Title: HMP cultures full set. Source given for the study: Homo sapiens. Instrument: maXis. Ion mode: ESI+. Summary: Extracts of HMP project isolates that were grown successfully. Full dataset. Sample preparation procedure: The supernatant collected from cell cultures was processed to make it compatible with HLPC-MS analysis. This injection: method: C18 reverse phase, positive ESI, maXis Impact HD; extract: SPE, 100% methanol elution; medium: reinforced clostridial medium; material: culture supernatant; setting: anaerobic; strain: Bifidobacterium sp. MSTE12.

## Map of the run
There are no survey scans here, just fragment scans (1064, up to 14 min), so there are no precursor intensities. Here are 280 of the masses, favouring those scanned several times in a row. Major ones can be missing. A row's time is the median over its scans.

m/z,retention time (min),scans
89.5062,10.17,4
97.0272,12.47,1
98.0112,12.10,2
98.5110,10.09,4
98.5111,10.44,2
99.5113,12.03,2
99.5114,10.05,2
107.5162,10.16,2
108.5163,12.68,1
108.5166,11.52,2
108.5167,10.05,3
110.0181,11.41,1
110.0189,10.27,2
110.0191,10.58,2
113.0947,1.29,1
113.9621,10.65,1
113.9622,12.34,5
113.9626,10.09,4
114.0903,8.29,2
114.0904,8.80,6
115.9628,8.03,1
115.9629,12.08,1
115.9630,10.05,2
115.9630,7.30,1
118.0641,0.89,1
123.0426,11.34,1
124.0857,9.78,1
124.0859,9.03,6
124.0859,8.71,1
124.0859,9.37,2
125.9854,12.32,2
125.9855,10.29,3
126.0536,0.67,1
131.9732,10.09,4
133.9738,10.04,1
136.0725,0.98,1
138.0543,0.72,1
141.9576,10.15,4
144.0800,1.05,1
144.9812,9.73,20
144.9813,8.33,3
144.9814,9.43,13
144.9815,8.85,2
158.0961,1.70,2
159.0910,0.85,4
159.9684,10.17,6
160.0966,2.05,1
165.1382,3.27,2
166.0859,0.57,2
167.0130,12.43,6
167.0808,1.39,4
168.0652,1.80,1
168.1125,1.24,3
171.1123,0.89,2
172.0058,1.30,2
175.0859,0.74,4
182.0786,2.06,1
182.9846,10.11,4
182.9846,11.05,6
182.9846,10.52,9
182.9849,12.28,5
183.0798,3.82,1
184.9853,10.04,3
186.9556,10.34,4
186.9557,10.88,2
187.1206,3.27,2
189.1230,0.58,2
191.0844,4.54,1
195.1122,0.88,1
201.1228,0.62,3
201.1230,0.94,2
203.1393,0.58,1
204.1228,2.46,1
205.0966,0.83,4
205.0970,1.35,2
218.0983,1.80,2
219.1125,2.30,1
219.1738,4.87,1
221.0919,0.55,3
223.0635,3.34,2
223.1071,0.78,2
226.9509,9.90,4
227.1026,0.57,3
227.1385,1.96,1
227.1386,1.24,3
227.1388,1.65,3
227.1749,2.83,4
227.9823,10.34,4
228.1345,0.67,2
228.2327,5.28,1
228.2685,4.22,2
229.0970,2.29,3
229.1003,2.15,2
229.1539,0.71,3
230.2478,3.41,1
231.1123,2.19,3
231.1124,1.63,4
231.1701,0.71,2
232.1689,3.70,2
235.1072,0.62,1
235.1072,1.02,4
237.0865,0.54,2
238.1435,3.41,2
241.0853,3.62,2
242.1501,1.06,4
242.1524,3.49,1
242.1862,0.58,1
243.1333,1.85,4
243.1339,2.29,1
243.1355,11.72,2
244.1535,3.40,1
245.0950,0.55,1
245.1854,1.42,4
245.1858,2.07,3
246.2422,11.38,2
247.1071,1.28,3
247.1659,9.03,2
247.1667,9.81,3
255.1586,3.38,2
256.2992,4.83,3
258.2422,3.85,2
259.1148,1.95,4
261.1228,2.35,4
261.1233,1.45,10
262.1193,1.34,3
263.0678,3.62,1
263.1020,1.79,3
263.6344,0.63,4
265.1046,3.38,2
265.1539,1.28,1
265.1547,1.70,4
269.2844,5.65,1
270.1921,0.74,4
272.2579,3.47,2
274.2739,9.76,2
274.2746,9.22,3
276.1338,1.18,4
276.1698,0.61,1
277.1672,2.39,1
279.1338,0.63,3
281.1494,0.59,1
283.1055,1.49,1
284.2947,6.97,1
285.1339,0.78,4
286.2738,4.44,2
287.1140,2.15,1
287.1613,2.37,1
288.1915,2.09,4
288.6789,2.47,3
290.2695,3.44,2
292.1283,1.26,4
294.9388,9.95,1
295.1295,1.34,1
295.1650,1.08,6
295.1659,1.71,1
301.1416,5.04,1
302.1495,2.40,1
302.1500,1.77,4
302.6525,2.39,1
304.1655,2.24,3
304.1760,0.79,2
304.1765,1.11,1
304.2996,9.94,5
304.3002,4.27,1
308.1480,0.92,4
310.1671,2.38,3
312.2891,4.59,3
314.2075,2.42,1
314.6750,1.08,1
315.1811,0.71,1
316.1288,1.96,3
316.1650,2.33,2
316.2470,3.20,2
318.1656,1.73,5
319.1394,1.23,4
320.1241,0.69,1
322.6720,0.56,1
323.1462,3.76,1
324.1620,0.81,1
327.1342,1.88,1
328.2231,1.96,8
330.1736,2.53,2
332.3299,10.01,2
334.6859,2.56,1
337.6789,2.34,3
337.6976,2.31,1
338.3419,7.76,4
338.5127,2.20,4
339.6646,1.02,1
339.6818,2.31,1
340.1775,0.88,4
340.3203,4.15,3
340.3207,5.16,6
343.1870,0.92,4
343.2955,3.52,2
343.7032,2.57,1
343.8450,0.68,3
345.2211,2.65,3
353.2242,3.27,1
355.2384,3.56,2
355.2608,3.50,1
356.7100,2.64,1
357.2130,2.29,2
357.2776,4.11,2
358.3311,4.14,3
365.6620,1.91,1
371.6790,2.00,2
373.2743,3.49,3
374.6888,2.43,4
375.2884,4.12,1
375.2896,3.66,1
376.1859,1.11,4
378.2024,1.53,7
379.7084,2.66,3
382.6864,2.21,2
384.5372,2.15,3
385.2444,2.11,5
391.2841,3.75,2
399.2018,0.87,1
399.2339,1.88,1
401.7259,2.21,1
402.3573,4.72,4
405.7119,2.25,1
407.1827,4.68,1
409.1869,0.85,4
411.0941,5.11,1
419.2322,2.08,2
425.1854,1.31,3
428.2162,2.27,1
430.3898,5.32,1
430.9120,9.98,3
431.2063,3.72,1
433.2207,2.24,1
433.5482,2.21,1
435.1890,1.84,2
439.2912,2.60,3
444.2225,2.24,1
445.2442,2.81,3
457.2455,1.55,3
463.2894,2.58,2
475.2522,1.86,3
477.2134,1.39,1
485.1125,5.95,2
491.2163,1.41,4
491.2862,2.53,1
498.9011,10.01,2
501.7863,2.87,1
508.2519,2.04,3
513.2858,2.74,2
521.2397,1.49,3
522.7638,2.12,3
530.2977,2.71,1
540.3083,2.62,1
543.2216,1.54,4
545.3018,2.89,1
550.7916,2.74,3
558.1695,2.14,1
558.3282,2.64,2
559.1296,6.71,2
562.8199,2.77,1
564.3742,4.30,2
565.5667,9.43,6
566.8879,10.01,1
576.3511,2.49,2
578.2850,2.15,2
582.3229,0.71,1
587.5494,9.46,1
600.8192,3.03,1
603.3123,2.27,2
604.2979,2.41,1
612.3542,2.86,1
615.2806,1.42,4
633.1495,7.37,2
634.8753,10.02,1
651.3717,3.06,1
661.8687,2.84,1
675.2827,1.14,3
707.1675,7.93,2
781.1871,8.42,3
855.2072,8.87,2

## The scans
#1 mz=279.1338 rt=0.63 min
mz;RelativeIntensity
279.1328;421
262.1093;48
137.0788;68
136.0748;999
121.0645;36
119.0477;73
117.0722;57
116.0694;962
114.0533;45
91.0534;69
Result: Level 2: tyrosyl-proline | C14H18N2O4 | [M+H]+ | NC(Cc1ccc(O)cc1)C(=O)N1CCCC1C(=O)O Stereochemistry is not determined. Belongs to Carboxylic acids and derivatives.
Assigned peaks:
m/z 91.0534 C7H7+ benzyl/tropylium
m/z 114.0533 C5H8NO2+ (piece *N1CCCC1C(=O)O)
m/z 116.0694 C5H10NO2+ (piece *N1CCCC1C(=O)O)
m/z 119.0477 C8H7O+ loss of C6H12N2O3
m/z 121.0645 C8H9O+ loss of C6H10N2O3
m/z 136.0748 C8H10NO+ tyrosine immonium
m/z 279.1328 C14H19N2O4+ precursor

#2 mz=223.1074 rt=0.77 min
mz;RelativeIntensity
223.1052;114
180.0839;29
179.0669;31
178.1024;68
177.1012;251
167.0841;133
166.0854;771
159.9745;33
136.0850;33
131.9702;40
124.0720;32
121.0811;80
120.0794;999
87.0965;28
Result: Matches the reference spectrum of Glycyl-L-phenylalanine. Formula C11H14N2O3, ion [M+H]+, structure NCC(=O)NC(Cc1ccccc1)C(=O)O. Stereochemistry is not determined. Class: Organic acids and derivatives / Carboxylic acids and derivatives.
Assigned peaks:
m/z 120.0794 C8H10N+ phenylalanine immonium
m/z 166.0854 C9H12NO2+ (piece *NC(Cc1ccccc1)C(=O)O)
m/z 177.1012 C10H13N2O+ loss of CH2O2
m/z 223.1052 C11H15N2O3+ precursor

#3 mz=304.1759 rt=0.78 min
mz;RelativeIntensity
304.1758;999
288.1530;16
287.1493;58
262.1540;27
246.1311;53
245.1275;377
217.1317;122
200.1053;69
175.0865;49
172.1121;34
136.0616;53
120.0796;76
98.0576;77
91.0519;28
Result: [M+H]+ of C15H21N5O2; probably N=C(N)NCCCC1NC(=O)C(Cc2ccccc2)NC1=O or a near isomer. Likely class: Carboxylic acids and derivatives.
Assigned peaks:
m/z 120.0796 C8H10N+ loss of C7H12N4O2
m/z 136.0616 C5H6N5+ loss of C10H16O2
m/z 172.1121 C12H14N+ loss of C3H8N4O2
m/z 175.0865 C10H11N2O+ loss of C5H11N3O
m/z 200.1053 C13H14NO+ loss of C2H8N4O
m/z 217.1317 C13H17N2O+ loss of C2H5N3O
m/z 245.1275 C14H17N2O2+ loss of CH5N3
m/z 262.1540 C14H20N3O2+ loss of CH2N2
m/z 287.1493 C15H19N4O2+ loss of NH3
m/z 304.1758 C15H22N5O2+ precursor

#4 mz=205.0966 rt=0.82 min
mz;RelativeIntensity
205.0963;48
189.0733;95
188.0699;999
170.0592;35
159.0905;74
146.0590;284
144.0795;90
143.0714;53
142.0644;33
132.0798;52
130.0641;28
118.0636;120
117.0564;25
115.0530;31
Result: Putatively Tryptophan (C11H12N2O2, [M+H]+): NC(Cc1c[nH]c2ccccc12)C(=O)O Could also be O=C(O)CNCc1c[nH]c2ccccc12. Class: Organoheterocyclic compounds > Indoles and derivatives.
Assigned peaks:
m/z 115.0530 C9H7+ loss of C2H6N2O2
m/z 118.0636 C8H8N+ loss of C3H5NO2
m/z 130.0641 C9H8N+ loss of C2H5NO2
m/z 132.0798 C9H10N+ loss of C2H3NO2
m/z 142.0644 C10H8N+ loss of CH5NO2
m/z 144.0795 C10H10N+ loss of CH3NO2
m/z 146.0590 C9H8NO+ loss of C2H5NO
m/z 159.0905 C10H11N2+ loss of CH2O2
m/z 170.0592 C11H8NO+ loss of H2O + NH3
m/z 188.0699 C11H10NO2+ loss of NH3
m/z 205.0963 C11H13N2O2+ precursor

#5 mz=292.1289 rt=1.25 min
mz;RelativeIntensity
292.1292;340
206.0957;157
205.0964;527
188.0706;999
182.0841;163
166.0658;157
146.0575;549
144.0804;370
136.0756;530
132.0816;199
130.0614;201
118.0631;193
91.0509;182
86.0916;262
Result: [M+H]+ of C14H17N3O4; probably NC(CO)C(=O)NC(Cc1c[nH]c2ccccc12)C(=O)O or a near isomer. Likely class: Carboxylic acids and derivatives.
Assigned peaks:
m/z 91.0509 C2H7N2O2+
m/z 130.0614 C4H8N3O2+ loss of C10H10O2
m/z 136.0756 C8H10NO+ loss of C6H8N2O3
m/z 144.0804 C10H10N+ loss of C4H8N2O4
m/z 182.0841 C12H10N2+•
m/z 188.0706 C11H10NO2+ loss of C3H8N2O2
m/z 205.0964 C11H13N2O2+ loss of C3H5NO2
m/z 292.1292 C14H18N3O4+ precursor

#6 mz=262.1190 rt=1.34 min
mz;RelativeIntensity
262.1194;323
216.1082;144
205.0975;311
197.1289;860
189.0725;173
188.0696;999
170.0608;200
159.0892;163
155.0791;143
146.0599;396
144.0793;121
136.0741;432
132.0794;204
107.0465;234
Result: [M+H]+ of C13H15N3O3; a weak lead is Glycyl-tryptophan, NCC(=O)NC(Cc1c[nH]c2ccccc12)C(=O)O or something close to it. Likely class: Carboxylic acids and derivatives.
Assigned peaks:
m/z 107.0465 C5H5N3+•
m/z 132.0794 C9H10N+ loss of C4H6N2O3
m/z 136.0741 C8H10NO+ loss of C5H6N2O2
m/z 144.0793 C10H10N+ loss of C3H6N2O3
m/z 146.0599 C9H8NO+ loss of C4H8N2O2
m/z 188.0696 C11H10NO2+ loss of C2H6N2O
m/z 205.0975 C11H13N2O2+ loss of C2H3NO
m/z 262.1194 C13H16N3O3+ precursor

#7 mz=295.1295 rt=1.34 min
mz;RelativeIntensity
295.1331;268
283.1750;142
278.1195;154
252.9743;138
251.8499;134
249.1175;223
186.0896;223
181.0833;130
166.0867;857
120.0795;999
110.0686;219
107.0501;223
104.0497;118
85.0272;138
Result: Tentatively Glutamylphenylalanine, NC(CCC(=O)NC(Cc1ccccc1)C(=O)O)C(=O)O (C14H18N2O5, [M+H]+). Likely class: Carboxylic acids and derivatives.
Assigned peaks:
m/z 85.0272 C4H5O2+
m/z 104.0497 C7H6N+ loss of C7H13NO5
m/z 120.0795 C8H10N+ loss of C6H9NO5
m/z 166.0867 C9H12NO2+ loss of C5H7NO3
m/z 186.0896 C12H12NO+ loss of C2H7NO4
Ranked candidates for C14H18N2O5 [M+H]+:
Glutamylphenylalanine, NC(CCC(=O)NC(Cc1ccccc1)C(=O)O)C(=O)O: 0.57
none of these: 0.43

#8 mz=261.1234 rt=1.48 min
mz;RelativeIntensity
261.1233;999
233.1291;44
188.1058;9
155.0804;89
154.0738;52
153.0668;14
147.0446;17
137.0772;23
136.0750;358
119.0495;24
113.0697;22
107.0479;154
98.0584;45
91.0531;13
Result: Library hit: cyclo(tyrosyl-prolyl); C14H16N2O3; [M+H]+; O=C1C(Cc2ccc(O)cc2)N=C(O)C2CCCN12. A positional isomer or stereoisomer could give the same spectrum. Compound class: Organic acids and derivatives / Carboxylic acids and derivatives.
Assigned peaks:
m/z 91.0531 C7H7+ benzyl/tropylium
m/z 98.0584 C5H8NO+ loss of C9H9NO2
m/z 107.0479 C7H7O+ hydroxybenzyl
m/z 113.0697 C5H9N2O+ loss of C9H8O2
m/z 119.0495 C8H7O+ loss of C6H10N2O2
m/z 136.0750 C8H10NO+ tyrosine immonium
m/z 147.0446 C9H7O2+ loss of C5H10N2O
m/z 154.0738 C7H10N2O2+•
m/z 155.0804 C7H11N2O2+ (piece *C1N=C(O)C2CCCN2C1=O)
m/z 188.1058 C12H14NO+ loss of C2H3NO2
m/z 261.1233 C14H17N2O3+ precursor

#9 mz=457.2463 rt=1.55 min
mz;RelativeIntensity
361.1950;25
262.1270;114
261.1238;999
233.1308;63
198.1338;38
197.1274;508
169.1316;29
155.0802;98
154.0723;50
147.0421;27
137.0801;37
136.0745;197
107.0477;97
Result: [M+H]+ of C24H32N4O5; a weak lead is Mabetailiamide, CC(C)C1NC(=O)C2CCCN2C(=O)C(Cc2ccc(O)cc2)NC(=O)C2CCCN2C1=O or something close to it. Likely class: Carboxylic acids and derivatives.
Assigned peaks:
m/z 107.0477 C7H7O+
m/z 136.0745 C8H10NO+
m/z 155.0802 C7H11N2O2+
m/z 197.1274 C10H17N2O2+
m/z 233.1308 C18H17+
m/z 261.1238 C14H17N2O3+ loss of C10H16N2O2

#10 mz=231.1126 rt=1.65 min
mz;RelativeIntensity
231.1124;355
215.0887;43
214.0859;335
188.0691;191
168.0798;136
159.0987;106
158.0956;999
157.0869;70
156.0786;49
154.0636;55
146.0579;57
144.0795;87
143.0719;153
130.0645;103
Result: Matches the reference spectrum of Tetrahydroharman-3-carboxylic acid. Formula C13H14N2O2, ion [M+H]+, structure c1cccc2[nH]c3c(c12)CC(C(=O)O)NC3C. Compound class: Harmala alkaloids.
Assigned peaks:
m/z 130.0645 C9H8N+ indolylmethyl (quinolinium)
m/z 143.0719 C10H9N+•
m/z 144.0795 C10H10N+ loss of C3H5NO2
m/z 154.0636 C11H8N+ loss of C2H7NO2
m/z 158.0956 C11H12N+ loss of C2H3NO2
m/z 168.0798 C12H10N+ loss of CH5NO2
m/z 188.0691 C11H10NO2+ loss of C2H5N
m/z 214.0859 C13H12NO2+ loss of NH3
m/z 231.1124 C13H15N2O2+ precursor

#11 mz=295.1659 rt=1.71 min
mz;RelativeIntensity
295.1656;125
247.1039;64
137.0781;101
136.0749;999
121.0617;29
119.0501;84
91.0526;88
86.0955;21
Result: Neutral formula C15H22N2O4 ([M+H]+); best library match H-Tyr-Leu-OH, SMILES c1(O)ccc(CC(N)C(=O)NC(CC(C)C)C(=O)O)cc1. Alternative with the same formula: H-Tyr-Ile-OH (CCC(C)C(NC(=O)C(N)Cc1ccc(O)cc1)C(=O)O). Belongs to Carboxylic acids and derivatives.
Assigned peaks:
m/z 86.0955 C5H12N+
m/z 91.0526 C7H7+
m/z 136.0749 C8H10NO+ loss of C7H13NO3
m/z 295.1656 C15H23N2O4+ precursor

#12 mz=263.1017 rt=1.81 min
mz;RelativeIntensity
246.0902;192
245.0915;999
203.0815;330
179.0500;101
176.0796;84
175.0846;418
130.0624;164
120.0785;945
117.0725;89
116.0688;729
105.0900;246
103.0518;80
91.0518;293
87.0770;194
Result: [M+H]+ of C13H14N2O4; a weak lead is O=C(O)CC1NC(=O)C(Cc2ccccc2)NC1=O or something close to it. Likely class: Carboxylic acids and derivatives.
Assigned peaks:
m/z 116.0688 C5H10NO2+ loss of C8H5NO2
m/z 175.0846 C10H11N2O+ loss of C3H4O3
m/z 203.0815 C11H11N2O2+ loss of C2H4O2
m/z 245.0915 C13H13N2O3+ loss of H2O

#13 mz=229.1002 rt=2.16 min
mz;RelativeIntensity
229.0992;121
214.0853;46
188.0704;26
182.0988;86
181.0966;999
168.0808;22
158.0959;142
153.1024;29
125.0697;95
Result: [M+H]+ of C10H16N2O2S; a weak lead is cyclo(methionylpropyl), CSCCC1NC(=O)C2CCCN2C1=O or something close to it. Likely class: Carboxylic acids and derivatives.
Assigned peaks:
m/z 125.0697 C6H9N2O+ loss of C4H8OS
m/z 181.0966 C9H13N2O2+ loss of CH4S
m/z 229.0992 C10H17N2O2S+ precursor

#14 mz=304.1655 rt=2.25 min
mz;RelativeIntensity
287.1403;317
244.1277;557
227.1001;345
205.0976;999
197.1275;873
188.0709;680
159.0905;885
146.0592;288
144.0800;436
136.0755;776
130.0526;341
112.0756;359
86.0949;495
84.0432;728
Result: [M+H]+ of C16H21N3O3; probably Val-trp, CC(C)C(N)C(=O)NC(Cc1c[nH]c2ccccc12)C(=O)O or a near isomer. Likely class: Carboxylic acids and derivatives.
Assigned peaks:
m/z 84.0432 C4H6NO+
m/z 86.0949 C5H12N+
m/z 112.0756 C6H10NO+ loss of C10H12N2O2
m/z 130.0526 C8H6N2+•
m/z 136.0755 C8H10NO+ loss of C8H12N2O2
m/z 144.0800 C10H10N+ loss of C6H12N2O3
m/z 146.0592 C9H8NO+ loss of C7H14N2O2
m/z 159.0905 C10H11N2+ loss of C6H11NO3
m/z 188.0709 C11H10NO2+ loss of C5H12N2O
m/z 197.1275 C10H17N2O2+ loss of C6H5NO
m/z 205.0976 C11H13N2O2+ loss of C5H9NO
Ranked candidates for C16H21N3O3 [M+H]+:
Val-trp, CC(C)C(N)C(=O)NC(Cc1c[nH]c2ccccc12)C(=O)O: 0.18
2-(2-aminopentanoylamino)-3-(1H-indol-3-yl)propanoic acid, CCCC(N)C(=O)NC(Cc1c[nH]c2ccccc12)C(=O)O: 0.09
tryptophylvaline, CC(C)C(NC(=O)C(N)Cc1c[nH]c2ccccc12)C(=O)O: 0.04
none of these: 0.69

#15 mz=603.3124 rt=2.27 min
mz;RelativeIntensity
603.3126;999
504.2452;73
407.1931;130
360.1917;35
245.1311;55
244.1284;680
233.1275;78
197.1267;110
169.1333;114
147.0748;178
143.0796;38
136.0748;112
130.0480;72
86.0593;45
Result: [M+H]+ of C29H42N6O8; probably CC(C)C(N)C(=O)N1CCCC1C(=O)NC(Cc1ccc(O)cc1)C(=O)N1CCCC1C(=O)NC(CCC(N)=O)C(=O)O or a near isomer. Likely class: Polypeptides.
Assigned peaks:
m/z 86.0593 C4H8NO+
m/z 136.0748 C8H10NO+
m/z 147.0748 C5H11N2O3+
m/z 169.1333 C9H17N2O+
m/z 197.1267 C10H17N2O2+
m/z 233.1275 C13H17N2O2+
m/z 244.1284 C10H18N3O4+
m/z 603.3126 C29H43N6O8+ precursor

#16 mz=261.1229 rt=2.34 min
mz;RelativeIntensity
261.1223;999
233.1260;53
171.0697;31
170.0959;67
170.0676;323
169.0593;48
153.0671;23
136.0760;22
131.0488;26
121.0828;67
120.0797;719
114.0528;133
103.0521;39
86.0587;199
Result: C14H16N2O3, [M+H]+: cyclo(Phe-4-Hyp) or an isomer (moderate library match). O=C1NC(Cc2ccccc2)C(=O)N2CC(O)CC12. (Organic acids and derivatives > Carboxylic acids and derivatives).
Assigned peaks:
m/z 120.0797 C8H10N+ loss of C6H7NO3
m/z 131.0488 C9H7O+ loss of C5H10N2O2
m/z 170.0676 C7H10N2O3+•
m/z 233.1260 C13H17N2O2+ loss of CO
m/z 261.1223 C14H17N2O3+ precursor

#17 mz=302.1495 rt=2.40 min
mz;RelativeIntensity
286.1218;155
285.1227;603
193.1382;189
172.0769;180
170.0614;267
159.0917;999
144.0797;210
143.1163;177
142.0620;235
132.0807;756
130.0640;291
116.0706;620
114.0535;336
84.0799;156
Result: trp-pro, NC(Cc1c[nH]c2ccccc12)C(=O)N1CCCC1C(=O)O or a close isomer (C16H19N3O3, [M+H]+). Likely class: Carboxylic acids and derivatives.
Assigned peaks:
m/z 84.0799 C5H10N+
m/z 114.0535 C5H8NO2+ loss of C11H12N2O
m/z 116.0706 C5H10NO2+ loss of C11H10N2O
m/z 130.0640 C9H8N+ loss of C7H12N2O3
m/z 132.0807 C9H10N+ loss of C7H10N2O3
m/z 143.1163 C7H15N2O+ loss of C9H5NO2
m/z 144.0797 C10H10N+ loss of C6H10N2O3
m/z 159.0917 C10H11N2+ loss of C6H9NO3
m/z 285.1227 C16H17N2O3+ loss of NH3

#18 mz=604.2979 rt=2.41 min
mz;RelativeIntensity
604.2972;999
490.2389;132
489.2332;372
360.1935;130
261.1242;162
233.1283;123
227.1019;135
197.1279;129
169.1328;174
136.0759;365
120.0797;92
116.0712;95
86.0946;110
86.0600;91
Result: [M+H]+ of C29H41N5O9; a weak lead is beta-casochemotide-1, CC(C)C(NC(=O)C1CCCN1C(=O)C(N)Cc1ccc(O)cc1)C(=O)NC(CCC(=O)O)C(=O)N1CCCC1C(=O)O or something close to it. Likely class: Polypeptides.
Assigned peaks:
m/z 86.0600 C4H8NO+
m/z 116.0712 C5H10NO2+
m/z 120.0797 C8H10N+
m/z 136.0759 C8H10NO+
m/z 169.1328 C9H17N2O+
m/z 197.1279 C10H17N2O2+
m/z 227.1019 C10H15N2O4+
m/z 233.1283 C13H17N2O2+
m/z 489.2332 C24H33N4O7+ loss of C5H9NO2
m/z 604.2972 C29H42N5O9+ precursor

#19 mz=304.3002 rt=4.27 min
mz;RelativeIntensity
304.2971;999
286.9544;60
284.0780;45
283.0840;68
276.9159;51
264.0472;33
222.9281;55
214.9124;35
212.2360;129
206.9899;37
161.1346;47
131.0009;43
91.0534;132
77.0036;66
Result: [M]+ of C21H38N; a weak lead is Benzododecinium, CCCCCCCCCCCC[N+](C)(C)Cc1ccccc1 or something close to it.

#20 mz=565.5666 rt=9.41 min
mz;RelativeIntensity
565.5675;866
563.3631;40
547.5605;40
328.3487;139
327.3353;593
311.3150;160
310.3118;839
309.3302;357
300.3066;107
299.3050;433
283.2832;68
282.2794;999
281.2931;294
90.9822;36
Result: [M+H]+ of C36H72N2O2; probably N-[2-(hexadecanoylamino)ethyl]octadecanamide, CCCCCCCCCCCCCCCCCC(=O)NCCNC(=O)CCCCCCCCCCCCCCC or a near isomer. Likely class: Fatty Acyls. A better scan would help confirm this.
Assigned peaks:
m/z 281.2931 C18H37N2+
m/z 282.2794 C18H36NO+
m/z 299.3050 C18H39N2O+
m/z 327.3353 C20H43N2O+
m/z 565.5675 C36H73N2O2+ precursor

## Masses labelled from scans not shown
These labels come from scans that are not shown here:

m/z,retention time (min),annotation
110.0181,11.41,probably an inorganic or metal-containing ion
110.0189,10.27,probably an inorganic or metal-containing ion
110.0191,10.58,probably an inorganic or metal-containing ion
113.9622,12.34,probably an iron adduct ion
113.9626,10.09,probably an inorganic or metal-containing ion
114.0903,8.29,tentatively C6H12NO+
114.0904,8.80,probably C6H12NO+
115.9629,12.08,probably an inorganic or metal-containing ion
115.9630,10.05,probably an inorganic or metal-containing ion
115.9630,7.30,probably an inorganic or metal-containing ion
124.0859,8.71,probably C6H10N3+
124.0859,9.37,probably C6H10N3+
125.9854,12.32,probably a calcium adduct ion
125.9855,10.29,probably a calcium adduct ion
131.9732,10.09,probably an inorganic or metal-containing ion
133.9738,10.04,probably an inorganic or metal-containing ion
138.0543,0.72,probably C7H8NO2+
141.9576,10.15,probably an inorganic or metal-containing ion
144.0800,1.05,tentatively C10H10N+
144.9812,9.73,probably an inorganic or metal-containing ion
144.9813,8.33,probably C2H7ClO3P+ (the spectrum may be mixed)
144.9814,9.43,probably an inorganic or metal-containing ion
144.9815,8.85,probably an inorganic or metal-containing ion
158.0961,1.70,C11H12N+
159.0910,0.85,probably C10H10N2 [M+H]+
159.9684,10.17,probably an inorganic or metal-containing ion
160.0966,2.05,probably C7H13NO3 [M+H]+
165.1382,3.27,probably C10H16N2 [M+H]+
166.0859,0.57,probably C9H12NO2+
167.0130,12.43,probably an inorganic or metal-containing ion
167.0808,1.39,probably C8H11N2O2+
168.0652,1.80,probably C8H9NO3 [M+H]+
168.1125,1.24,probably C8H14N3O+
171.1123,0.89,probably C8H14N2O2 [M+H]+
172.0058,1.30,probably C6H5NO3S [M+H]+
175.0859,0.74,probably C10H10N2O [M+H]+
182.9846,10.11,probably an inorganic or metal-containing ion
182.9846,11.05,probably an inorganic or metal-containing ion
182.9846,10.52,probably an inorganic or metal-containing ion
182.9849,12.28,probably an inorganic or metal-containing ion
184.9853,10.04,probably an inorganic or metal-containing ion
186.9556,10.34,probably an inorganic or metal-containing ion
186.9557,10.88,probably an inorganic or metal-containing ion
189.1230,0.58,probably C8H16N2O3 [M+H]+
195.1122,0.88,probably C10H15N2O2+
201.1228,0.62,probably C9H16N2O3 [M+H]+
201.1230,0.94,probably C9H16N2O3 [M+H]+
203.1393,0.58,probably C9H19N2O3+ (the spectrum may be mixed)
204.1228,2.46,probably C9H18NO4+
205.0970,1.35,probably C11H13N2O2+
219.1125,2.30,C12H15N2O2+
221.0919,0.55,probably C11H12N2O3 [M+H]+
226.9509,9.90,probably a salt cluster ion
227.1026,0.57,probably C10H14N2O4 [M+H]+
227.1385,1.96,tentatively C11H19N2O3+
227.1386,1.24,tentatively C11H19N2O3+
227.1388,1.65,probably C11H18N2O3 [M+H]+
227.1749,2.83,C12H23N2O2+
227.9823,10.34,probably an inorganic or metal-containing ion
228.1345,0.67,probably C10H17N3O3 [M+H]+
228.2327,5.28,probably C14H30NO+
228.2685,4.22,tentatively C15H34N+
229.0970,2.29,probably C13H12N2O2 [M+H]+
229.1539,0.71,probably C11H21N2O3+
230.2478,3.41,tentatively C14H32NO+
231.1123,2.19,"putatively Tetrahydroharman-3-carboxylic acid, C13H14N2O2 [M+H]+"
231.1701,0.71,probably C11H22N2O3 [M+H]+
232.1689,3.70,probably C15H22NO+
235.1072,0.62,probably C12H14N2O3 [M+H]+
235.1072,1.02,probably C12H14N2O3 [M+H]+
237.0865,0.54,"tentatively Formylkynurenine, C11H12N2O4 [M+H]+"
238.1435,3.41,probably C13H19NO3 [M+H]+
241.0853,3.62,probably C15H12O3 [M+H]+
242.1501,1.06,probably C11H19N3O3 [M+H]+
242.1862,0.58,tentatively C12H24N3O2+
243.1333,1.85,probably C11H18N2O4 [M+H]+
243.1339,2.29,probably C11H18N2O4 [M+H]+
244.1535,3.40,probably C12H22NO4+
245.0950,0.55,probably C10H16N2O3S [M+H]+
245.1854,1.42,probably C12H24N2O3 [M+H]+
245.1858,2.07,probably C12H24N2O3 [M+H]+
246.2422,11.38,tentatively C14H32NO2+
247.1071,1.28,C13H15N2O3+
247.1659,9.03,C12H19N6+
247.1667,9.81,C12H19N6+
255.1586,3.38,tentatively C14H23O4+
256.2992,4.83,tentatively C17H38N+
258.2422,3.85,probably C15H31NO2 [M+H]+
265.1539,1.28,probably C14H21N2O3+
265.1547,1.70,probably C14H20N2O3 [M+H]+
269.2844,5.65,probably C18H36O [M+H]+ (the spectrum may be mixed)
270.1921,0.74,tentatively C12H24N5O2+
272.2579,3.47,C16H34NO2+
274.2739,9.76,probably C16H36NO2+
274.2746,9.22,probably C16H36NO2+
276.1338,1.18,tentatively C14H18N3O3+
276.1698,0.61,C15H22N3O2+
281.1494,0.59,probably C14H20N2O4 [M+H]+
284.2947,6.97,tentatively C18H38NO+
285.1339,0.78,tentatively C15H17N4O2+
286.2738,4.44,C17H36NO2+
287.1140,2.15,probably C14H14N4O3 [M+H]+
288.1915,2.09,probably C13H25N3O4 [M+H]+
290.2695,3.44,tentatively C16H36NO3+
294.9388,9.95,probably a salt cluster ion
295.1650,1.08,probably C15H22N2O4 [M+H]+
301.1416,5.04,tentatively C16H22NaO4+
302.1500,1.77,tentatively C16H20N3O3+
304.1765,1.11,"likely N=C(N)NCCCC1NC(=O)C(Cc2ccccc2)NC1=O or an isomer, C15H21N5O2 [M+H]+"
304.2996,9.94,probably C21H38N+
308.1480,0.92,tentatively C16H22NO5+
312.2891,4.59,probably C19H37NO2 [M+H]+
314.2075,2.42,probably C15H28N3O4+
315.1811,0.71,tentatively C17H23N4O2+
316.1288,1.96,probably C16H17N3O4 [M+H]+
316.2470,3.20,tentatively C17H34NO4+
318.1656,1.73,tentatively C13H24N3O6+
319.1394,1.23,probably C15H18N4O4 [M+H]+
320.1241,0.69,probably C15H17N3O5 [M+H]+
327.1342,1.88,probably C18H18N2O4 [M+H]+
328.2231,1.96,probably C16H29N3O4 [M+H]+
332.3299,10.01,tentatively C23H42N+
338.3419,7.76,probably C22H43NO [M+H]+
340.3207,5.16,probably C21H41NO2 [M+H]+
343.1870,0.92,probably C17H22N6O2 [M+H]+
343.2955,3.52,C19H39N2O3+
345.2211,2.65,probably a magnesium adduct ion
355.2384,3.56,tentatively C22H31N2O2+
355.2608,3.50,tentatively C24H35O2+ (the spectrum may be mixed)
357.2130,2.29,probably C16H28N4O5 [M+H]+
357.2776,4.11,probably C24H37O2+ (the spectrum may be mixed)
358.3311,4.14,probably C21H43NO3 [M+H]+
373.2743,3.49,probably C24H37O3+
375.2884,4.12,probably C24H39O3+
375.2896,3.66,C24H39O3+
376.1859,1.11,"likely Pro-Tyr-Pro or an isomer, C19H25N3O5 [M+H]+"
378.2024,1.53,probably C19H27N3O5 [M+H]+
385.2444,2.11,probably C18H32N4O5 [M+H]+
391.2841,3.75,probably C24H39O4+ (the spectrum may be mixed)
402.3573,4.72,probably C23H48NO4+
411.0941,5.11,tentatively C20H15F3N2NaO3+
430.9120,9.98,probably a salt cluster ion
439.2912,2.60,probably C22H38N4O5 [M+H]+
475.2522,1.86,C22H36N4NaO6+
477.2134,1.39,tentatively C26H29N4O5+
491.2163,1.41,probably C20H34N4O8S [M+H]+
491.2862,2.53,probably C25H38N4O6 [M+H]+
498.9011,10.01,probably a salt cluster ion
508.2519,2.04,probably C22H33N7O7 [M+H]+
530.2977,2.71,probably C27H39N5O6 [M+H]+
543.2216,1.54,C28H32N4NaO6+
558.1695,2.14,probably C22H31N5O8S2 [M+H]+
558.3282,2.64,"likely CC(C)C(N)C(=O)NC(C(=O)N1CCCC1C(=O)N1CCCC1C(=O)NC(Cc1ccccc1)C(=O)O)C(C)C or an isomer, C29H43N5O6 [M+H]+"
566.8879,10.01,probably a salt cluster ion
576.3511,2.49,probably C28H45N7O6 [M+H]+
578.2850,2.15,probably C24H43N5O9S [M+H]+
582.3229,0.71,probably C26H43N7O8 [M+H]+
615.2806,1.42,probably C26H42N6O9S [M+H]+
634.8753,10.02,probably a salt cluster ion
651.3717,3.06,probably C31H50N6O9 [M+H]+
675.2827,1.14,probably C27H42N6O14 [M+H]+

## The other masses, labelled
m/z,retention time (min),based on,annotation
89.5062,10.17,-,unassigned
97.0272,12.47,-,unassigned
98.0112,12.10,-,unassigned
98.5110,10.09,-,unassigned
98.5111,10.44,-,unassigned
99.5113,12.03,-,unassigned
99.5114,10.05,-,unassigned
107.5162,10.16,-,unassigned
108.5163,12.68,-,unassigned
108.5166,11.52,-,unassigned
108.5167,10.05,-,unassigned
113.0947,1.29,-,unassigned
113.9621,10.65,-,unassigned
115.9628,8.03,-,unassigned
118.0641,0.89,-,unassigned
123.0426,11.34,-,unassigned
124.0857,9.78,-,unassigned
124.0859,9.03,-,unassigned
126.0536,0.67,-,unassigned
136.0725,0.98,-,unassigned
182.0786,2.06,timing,probably [M+Na]+ of the molecule that gives 160.0966 (C7H13NO3)
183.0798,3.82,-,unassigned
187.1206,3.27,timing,probably [M+Na]+ of the molecule that gives 165.1382 (C10H16N2)
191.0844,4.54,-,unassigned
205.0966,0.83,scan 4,"putatively Tryptophan or an isomer, C11H12N2O2 [M+H]+"
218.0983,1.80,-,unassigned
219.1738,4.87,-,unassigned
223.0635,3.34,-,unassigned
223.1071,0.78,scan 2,"putatively Glycyl-L-phenylalanine, C11H14N2O3 [M+H]+"
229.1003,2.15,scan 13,"tentatively cyclo(methionylpropyl) or an isomer, C10H16N2O2S [M+H]+"
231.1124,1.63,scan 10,"putatively Tetrahydroharman-3-carboxylic acid, C13H14N2O2 [M+H]+"
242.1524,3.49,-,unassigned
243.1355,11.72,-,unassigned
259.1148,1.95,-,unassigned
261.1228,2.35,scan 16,"tentatively cyclo(Phe-4-Hyp) or an isomer, C14H16N2O3 [M+H]+"
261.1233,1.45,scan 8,"putatively cyclo(tyrosyl-prolyl), C14H16N2O3 [M+H]+"
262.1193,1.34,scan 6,"tentatively Glycyl-tryptophan or an isomer, C13H15N3O3 [M+H]+"
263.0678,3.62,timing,probably [M+Na]+ of the molecule that gives 241.0853 (C15H12O3)
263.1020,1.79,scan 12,"tentatively O=C(O)CC1NC(=O)C(Cc2ccccc2)NC1=O or an isomer, C13H14N2O4 [M+H]+"
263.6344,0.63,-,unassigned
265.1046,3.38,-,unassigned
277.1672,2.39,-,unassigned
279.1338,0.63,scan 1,"putatively tyrosyl-proline, C14H18N2O4 [M+H]+"
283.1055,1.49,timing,probably [M+Na]+ of the molecule that gives 261.1233 (putatively cyclo(tyrosyl-prolyl))
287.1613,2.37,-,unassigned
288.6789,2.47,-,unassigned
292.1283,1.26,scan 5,"likely NC(CO)C(=O)NC(Cc1c[nH]c2ccccc12)C(=O)O or an isomer, C14H17N3O4 [M+H]+"
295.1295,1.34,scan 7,"tentatively Glutamylphenylalanine, C14H18N2O5 [M+H]+"
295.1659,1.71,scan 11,"putatively H-Tyr-Leu-OH or an isomer, C15H22N2O4 [M+H]+"
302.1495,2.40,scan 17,"trp-pro or an isomer, C16H19N3O3 [M+H]+"
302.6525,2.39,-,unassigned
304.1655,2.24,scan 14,"likely Val-trp or an isomer, C16H21N3O3 [M+H]+"
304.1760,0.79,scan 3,"likely N=C(N)NCCCC1NC(=O)C(Cc2ccccc2)NC1=O or an isomer, C15H21N5O2 [M+H]+"
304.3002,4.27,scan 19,"tentatively Benzododecinium or an isomer, C21H38N [M]+, usually a lab contaminant"
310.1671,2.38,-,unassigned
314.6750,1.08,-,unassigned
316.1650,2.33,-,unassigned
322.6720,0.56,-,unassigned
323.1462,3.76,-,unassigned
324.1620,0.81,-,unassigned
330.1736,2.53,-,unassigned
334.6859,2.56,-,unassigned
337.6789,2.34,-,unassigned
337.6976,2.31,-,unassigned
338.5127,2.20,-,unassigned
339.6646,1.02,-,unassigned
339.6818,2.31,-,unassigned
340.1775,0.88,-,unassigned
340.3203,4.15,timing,probably [M+H-H2O]+ of the molecule that gives 358.3311 (C21H43NO3)
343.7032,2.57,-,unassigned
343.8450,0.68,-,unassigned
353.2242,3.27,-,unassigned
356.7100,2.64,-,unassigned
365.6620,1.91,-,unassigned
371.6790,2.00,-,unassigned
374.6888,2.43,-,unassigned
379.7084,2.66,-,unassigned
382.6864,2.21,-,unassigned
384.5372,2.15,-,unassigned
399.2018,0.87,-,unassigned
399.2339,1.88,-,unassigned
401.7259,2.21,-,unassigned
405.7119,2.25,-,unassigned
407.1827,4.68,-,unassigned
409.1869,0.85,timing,probably [2M+H]+ of the molecule that gives 205.0966 (putatively Tryptophan or an isomer)
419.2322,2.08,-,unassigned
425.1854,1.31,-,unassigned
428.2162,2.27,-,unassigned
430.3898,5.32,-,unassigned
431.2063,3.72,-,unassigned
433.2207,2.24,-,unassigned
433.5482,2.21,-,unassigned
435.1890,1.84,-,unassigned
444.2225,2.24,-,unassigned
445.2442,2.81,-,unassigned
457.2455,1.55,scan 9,"tentatively Mabetailiamide or an isomer, C24H32N4O5 [M+H]+"
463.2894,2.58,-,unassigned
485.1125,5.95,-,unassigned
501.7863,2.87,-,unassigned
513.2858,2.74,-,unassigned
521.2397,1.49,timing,probably [2M+H]+ of the molecule that gives 261.1233 (putatively cyclo(tyrosyl-prolyl))
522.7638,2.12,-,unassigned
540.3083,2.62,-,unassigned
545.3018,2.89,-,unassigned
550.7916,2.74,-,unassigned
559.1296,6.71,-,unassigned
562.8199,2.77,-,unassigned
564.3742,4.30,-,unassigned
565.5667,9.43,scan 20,"likely N-[2-(hexadecanoylamino)ethyl]octadecanamide or an isomer, C36H72N2O2 [M+H]+, usually a lab contaminant"
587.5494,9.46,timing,"probably [M+Na]+ of the molecule that gives 565.5667 (likely N-[2-(hexadecanoylamino)ethyl]octadecanamide or an isomer), usually a lab contaminant"
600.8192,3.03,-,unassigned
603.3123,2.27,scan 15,"likely CC(C)C(N)C(=O)N1CCCC1C(=O)NC(Cc1ccc(O)cc1)C(=O)N1CCCC1C(=O)NC(CCC(N)=O)C(=O)O or an isomer, C29H42N6O8 [M+H]+"
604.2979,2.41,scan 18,"tentatively beta-casochemotide-1 or an isomer, C29H41N5O9 [M+H]+"
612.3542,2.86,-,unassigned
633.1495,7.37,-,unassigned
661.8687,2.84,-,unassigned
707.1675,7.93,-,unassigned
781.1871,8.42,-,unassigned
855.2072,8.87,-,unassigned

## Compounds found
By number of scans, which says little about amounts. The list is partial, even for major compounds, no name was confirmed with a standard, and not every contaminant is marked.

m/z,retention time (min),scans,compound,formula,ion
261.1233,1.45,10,putatively cyclo(tyrosyl-prolyl),C14H16N2O3,[M+H]+
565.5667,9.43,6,"likely N-[2-(hexadecanoylamino)ethyl]octadecanamide or an isomer, usually a lab contaminant",C36H72N2O2,[M+H]+
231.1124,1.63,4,putatively Tetrahydroharman-3-carboxylic acid,C13H14N2O2,[M+H]+
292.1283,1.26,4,likely NC(CO)C(=O)NC(Cc1c[nH]c2ccccc12)C(=O)O or an isomer,C14H17N3O4,[M+H]+
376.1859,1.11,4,likely Pro-Tyr-Pro or an isomer,C19H25N3O5,[M+H]+
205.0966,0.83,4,putatively Tryptophan or an isomer,C11H12N2O2,[M+H]+
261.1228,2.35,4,tentatively cyclo(Phe-4-Hyp) or an isomer,C14H16N2O3,[M+H]+
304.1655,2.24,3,likely Val-trp or an isomer,C16H21N3O3,[M+H]+
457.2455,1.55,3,tentatively Mabetailiamide or an isomer,C24H32N4O5,[M+H]+
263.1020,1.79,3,tentatively O=C(O)CC1NC(=O)C(Cc2ccccc2)NC1=O or an isomer,C13H14N2O4,[M+H]+
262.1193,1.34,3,tentatively Glycyl-tryptophan or an isomer,C13H15N3O3,[M+H]+
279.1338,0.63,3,putatively tyrosyl-proline,C14H18N2O4,[M+H]+
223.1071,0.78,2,putatively Glycyl-L-phenylalanine,C11H14N2O3,[M+H]+
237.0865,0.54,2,tentatively Formylkynurenine,C11H12N2O4,[M+H]+
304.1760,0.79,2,likely N=C(N)NCCCC1NC(=O)C(Cc2ccccc2)NC1=O or an isomer,C15H21N5O2,[M+H]+
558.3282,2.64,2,likely CC(C)C(N)C(=O)NC(C(=O)N1CCCC1C(=O)N1CCCC1C(=O)NC(Cc1ccccc1)C(=O)O)C(C)C or an isomer,C29H43N5O6,[M+H]+
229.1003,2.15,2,tentatively cyclo(methionylpropyl) or an isomer,C10H16N2O2S,[M+H]+
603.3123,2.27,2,likely CC(C)C(N)C(=O)N1CCCC1C(=O)NC(Cc1ccc(O)cc1)C(=O)N1CCCC1C(=O)NC(CCC(N)=O)C(=O)O or an isomer,C29H42N6O8,[M+H]+
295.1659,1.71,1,putatively H-Tyr-Leu-OH or an isomer,C15H22N2O4,[M+H]+
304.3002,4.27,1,"tentatively Benzododecinium or an isomer, usually a lab contaminant",C21H38N,[M]+
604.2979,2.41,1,tentatively beta-casochemotide-1 or an isomer,C29H41N5O9,[M+H]+
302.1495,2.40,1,trp-pro or an isomer,C16H19N3O3,[M+H]+
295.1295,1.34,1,tentatively Glutamylphenylalanine,C14H18N2O5,[M+H]+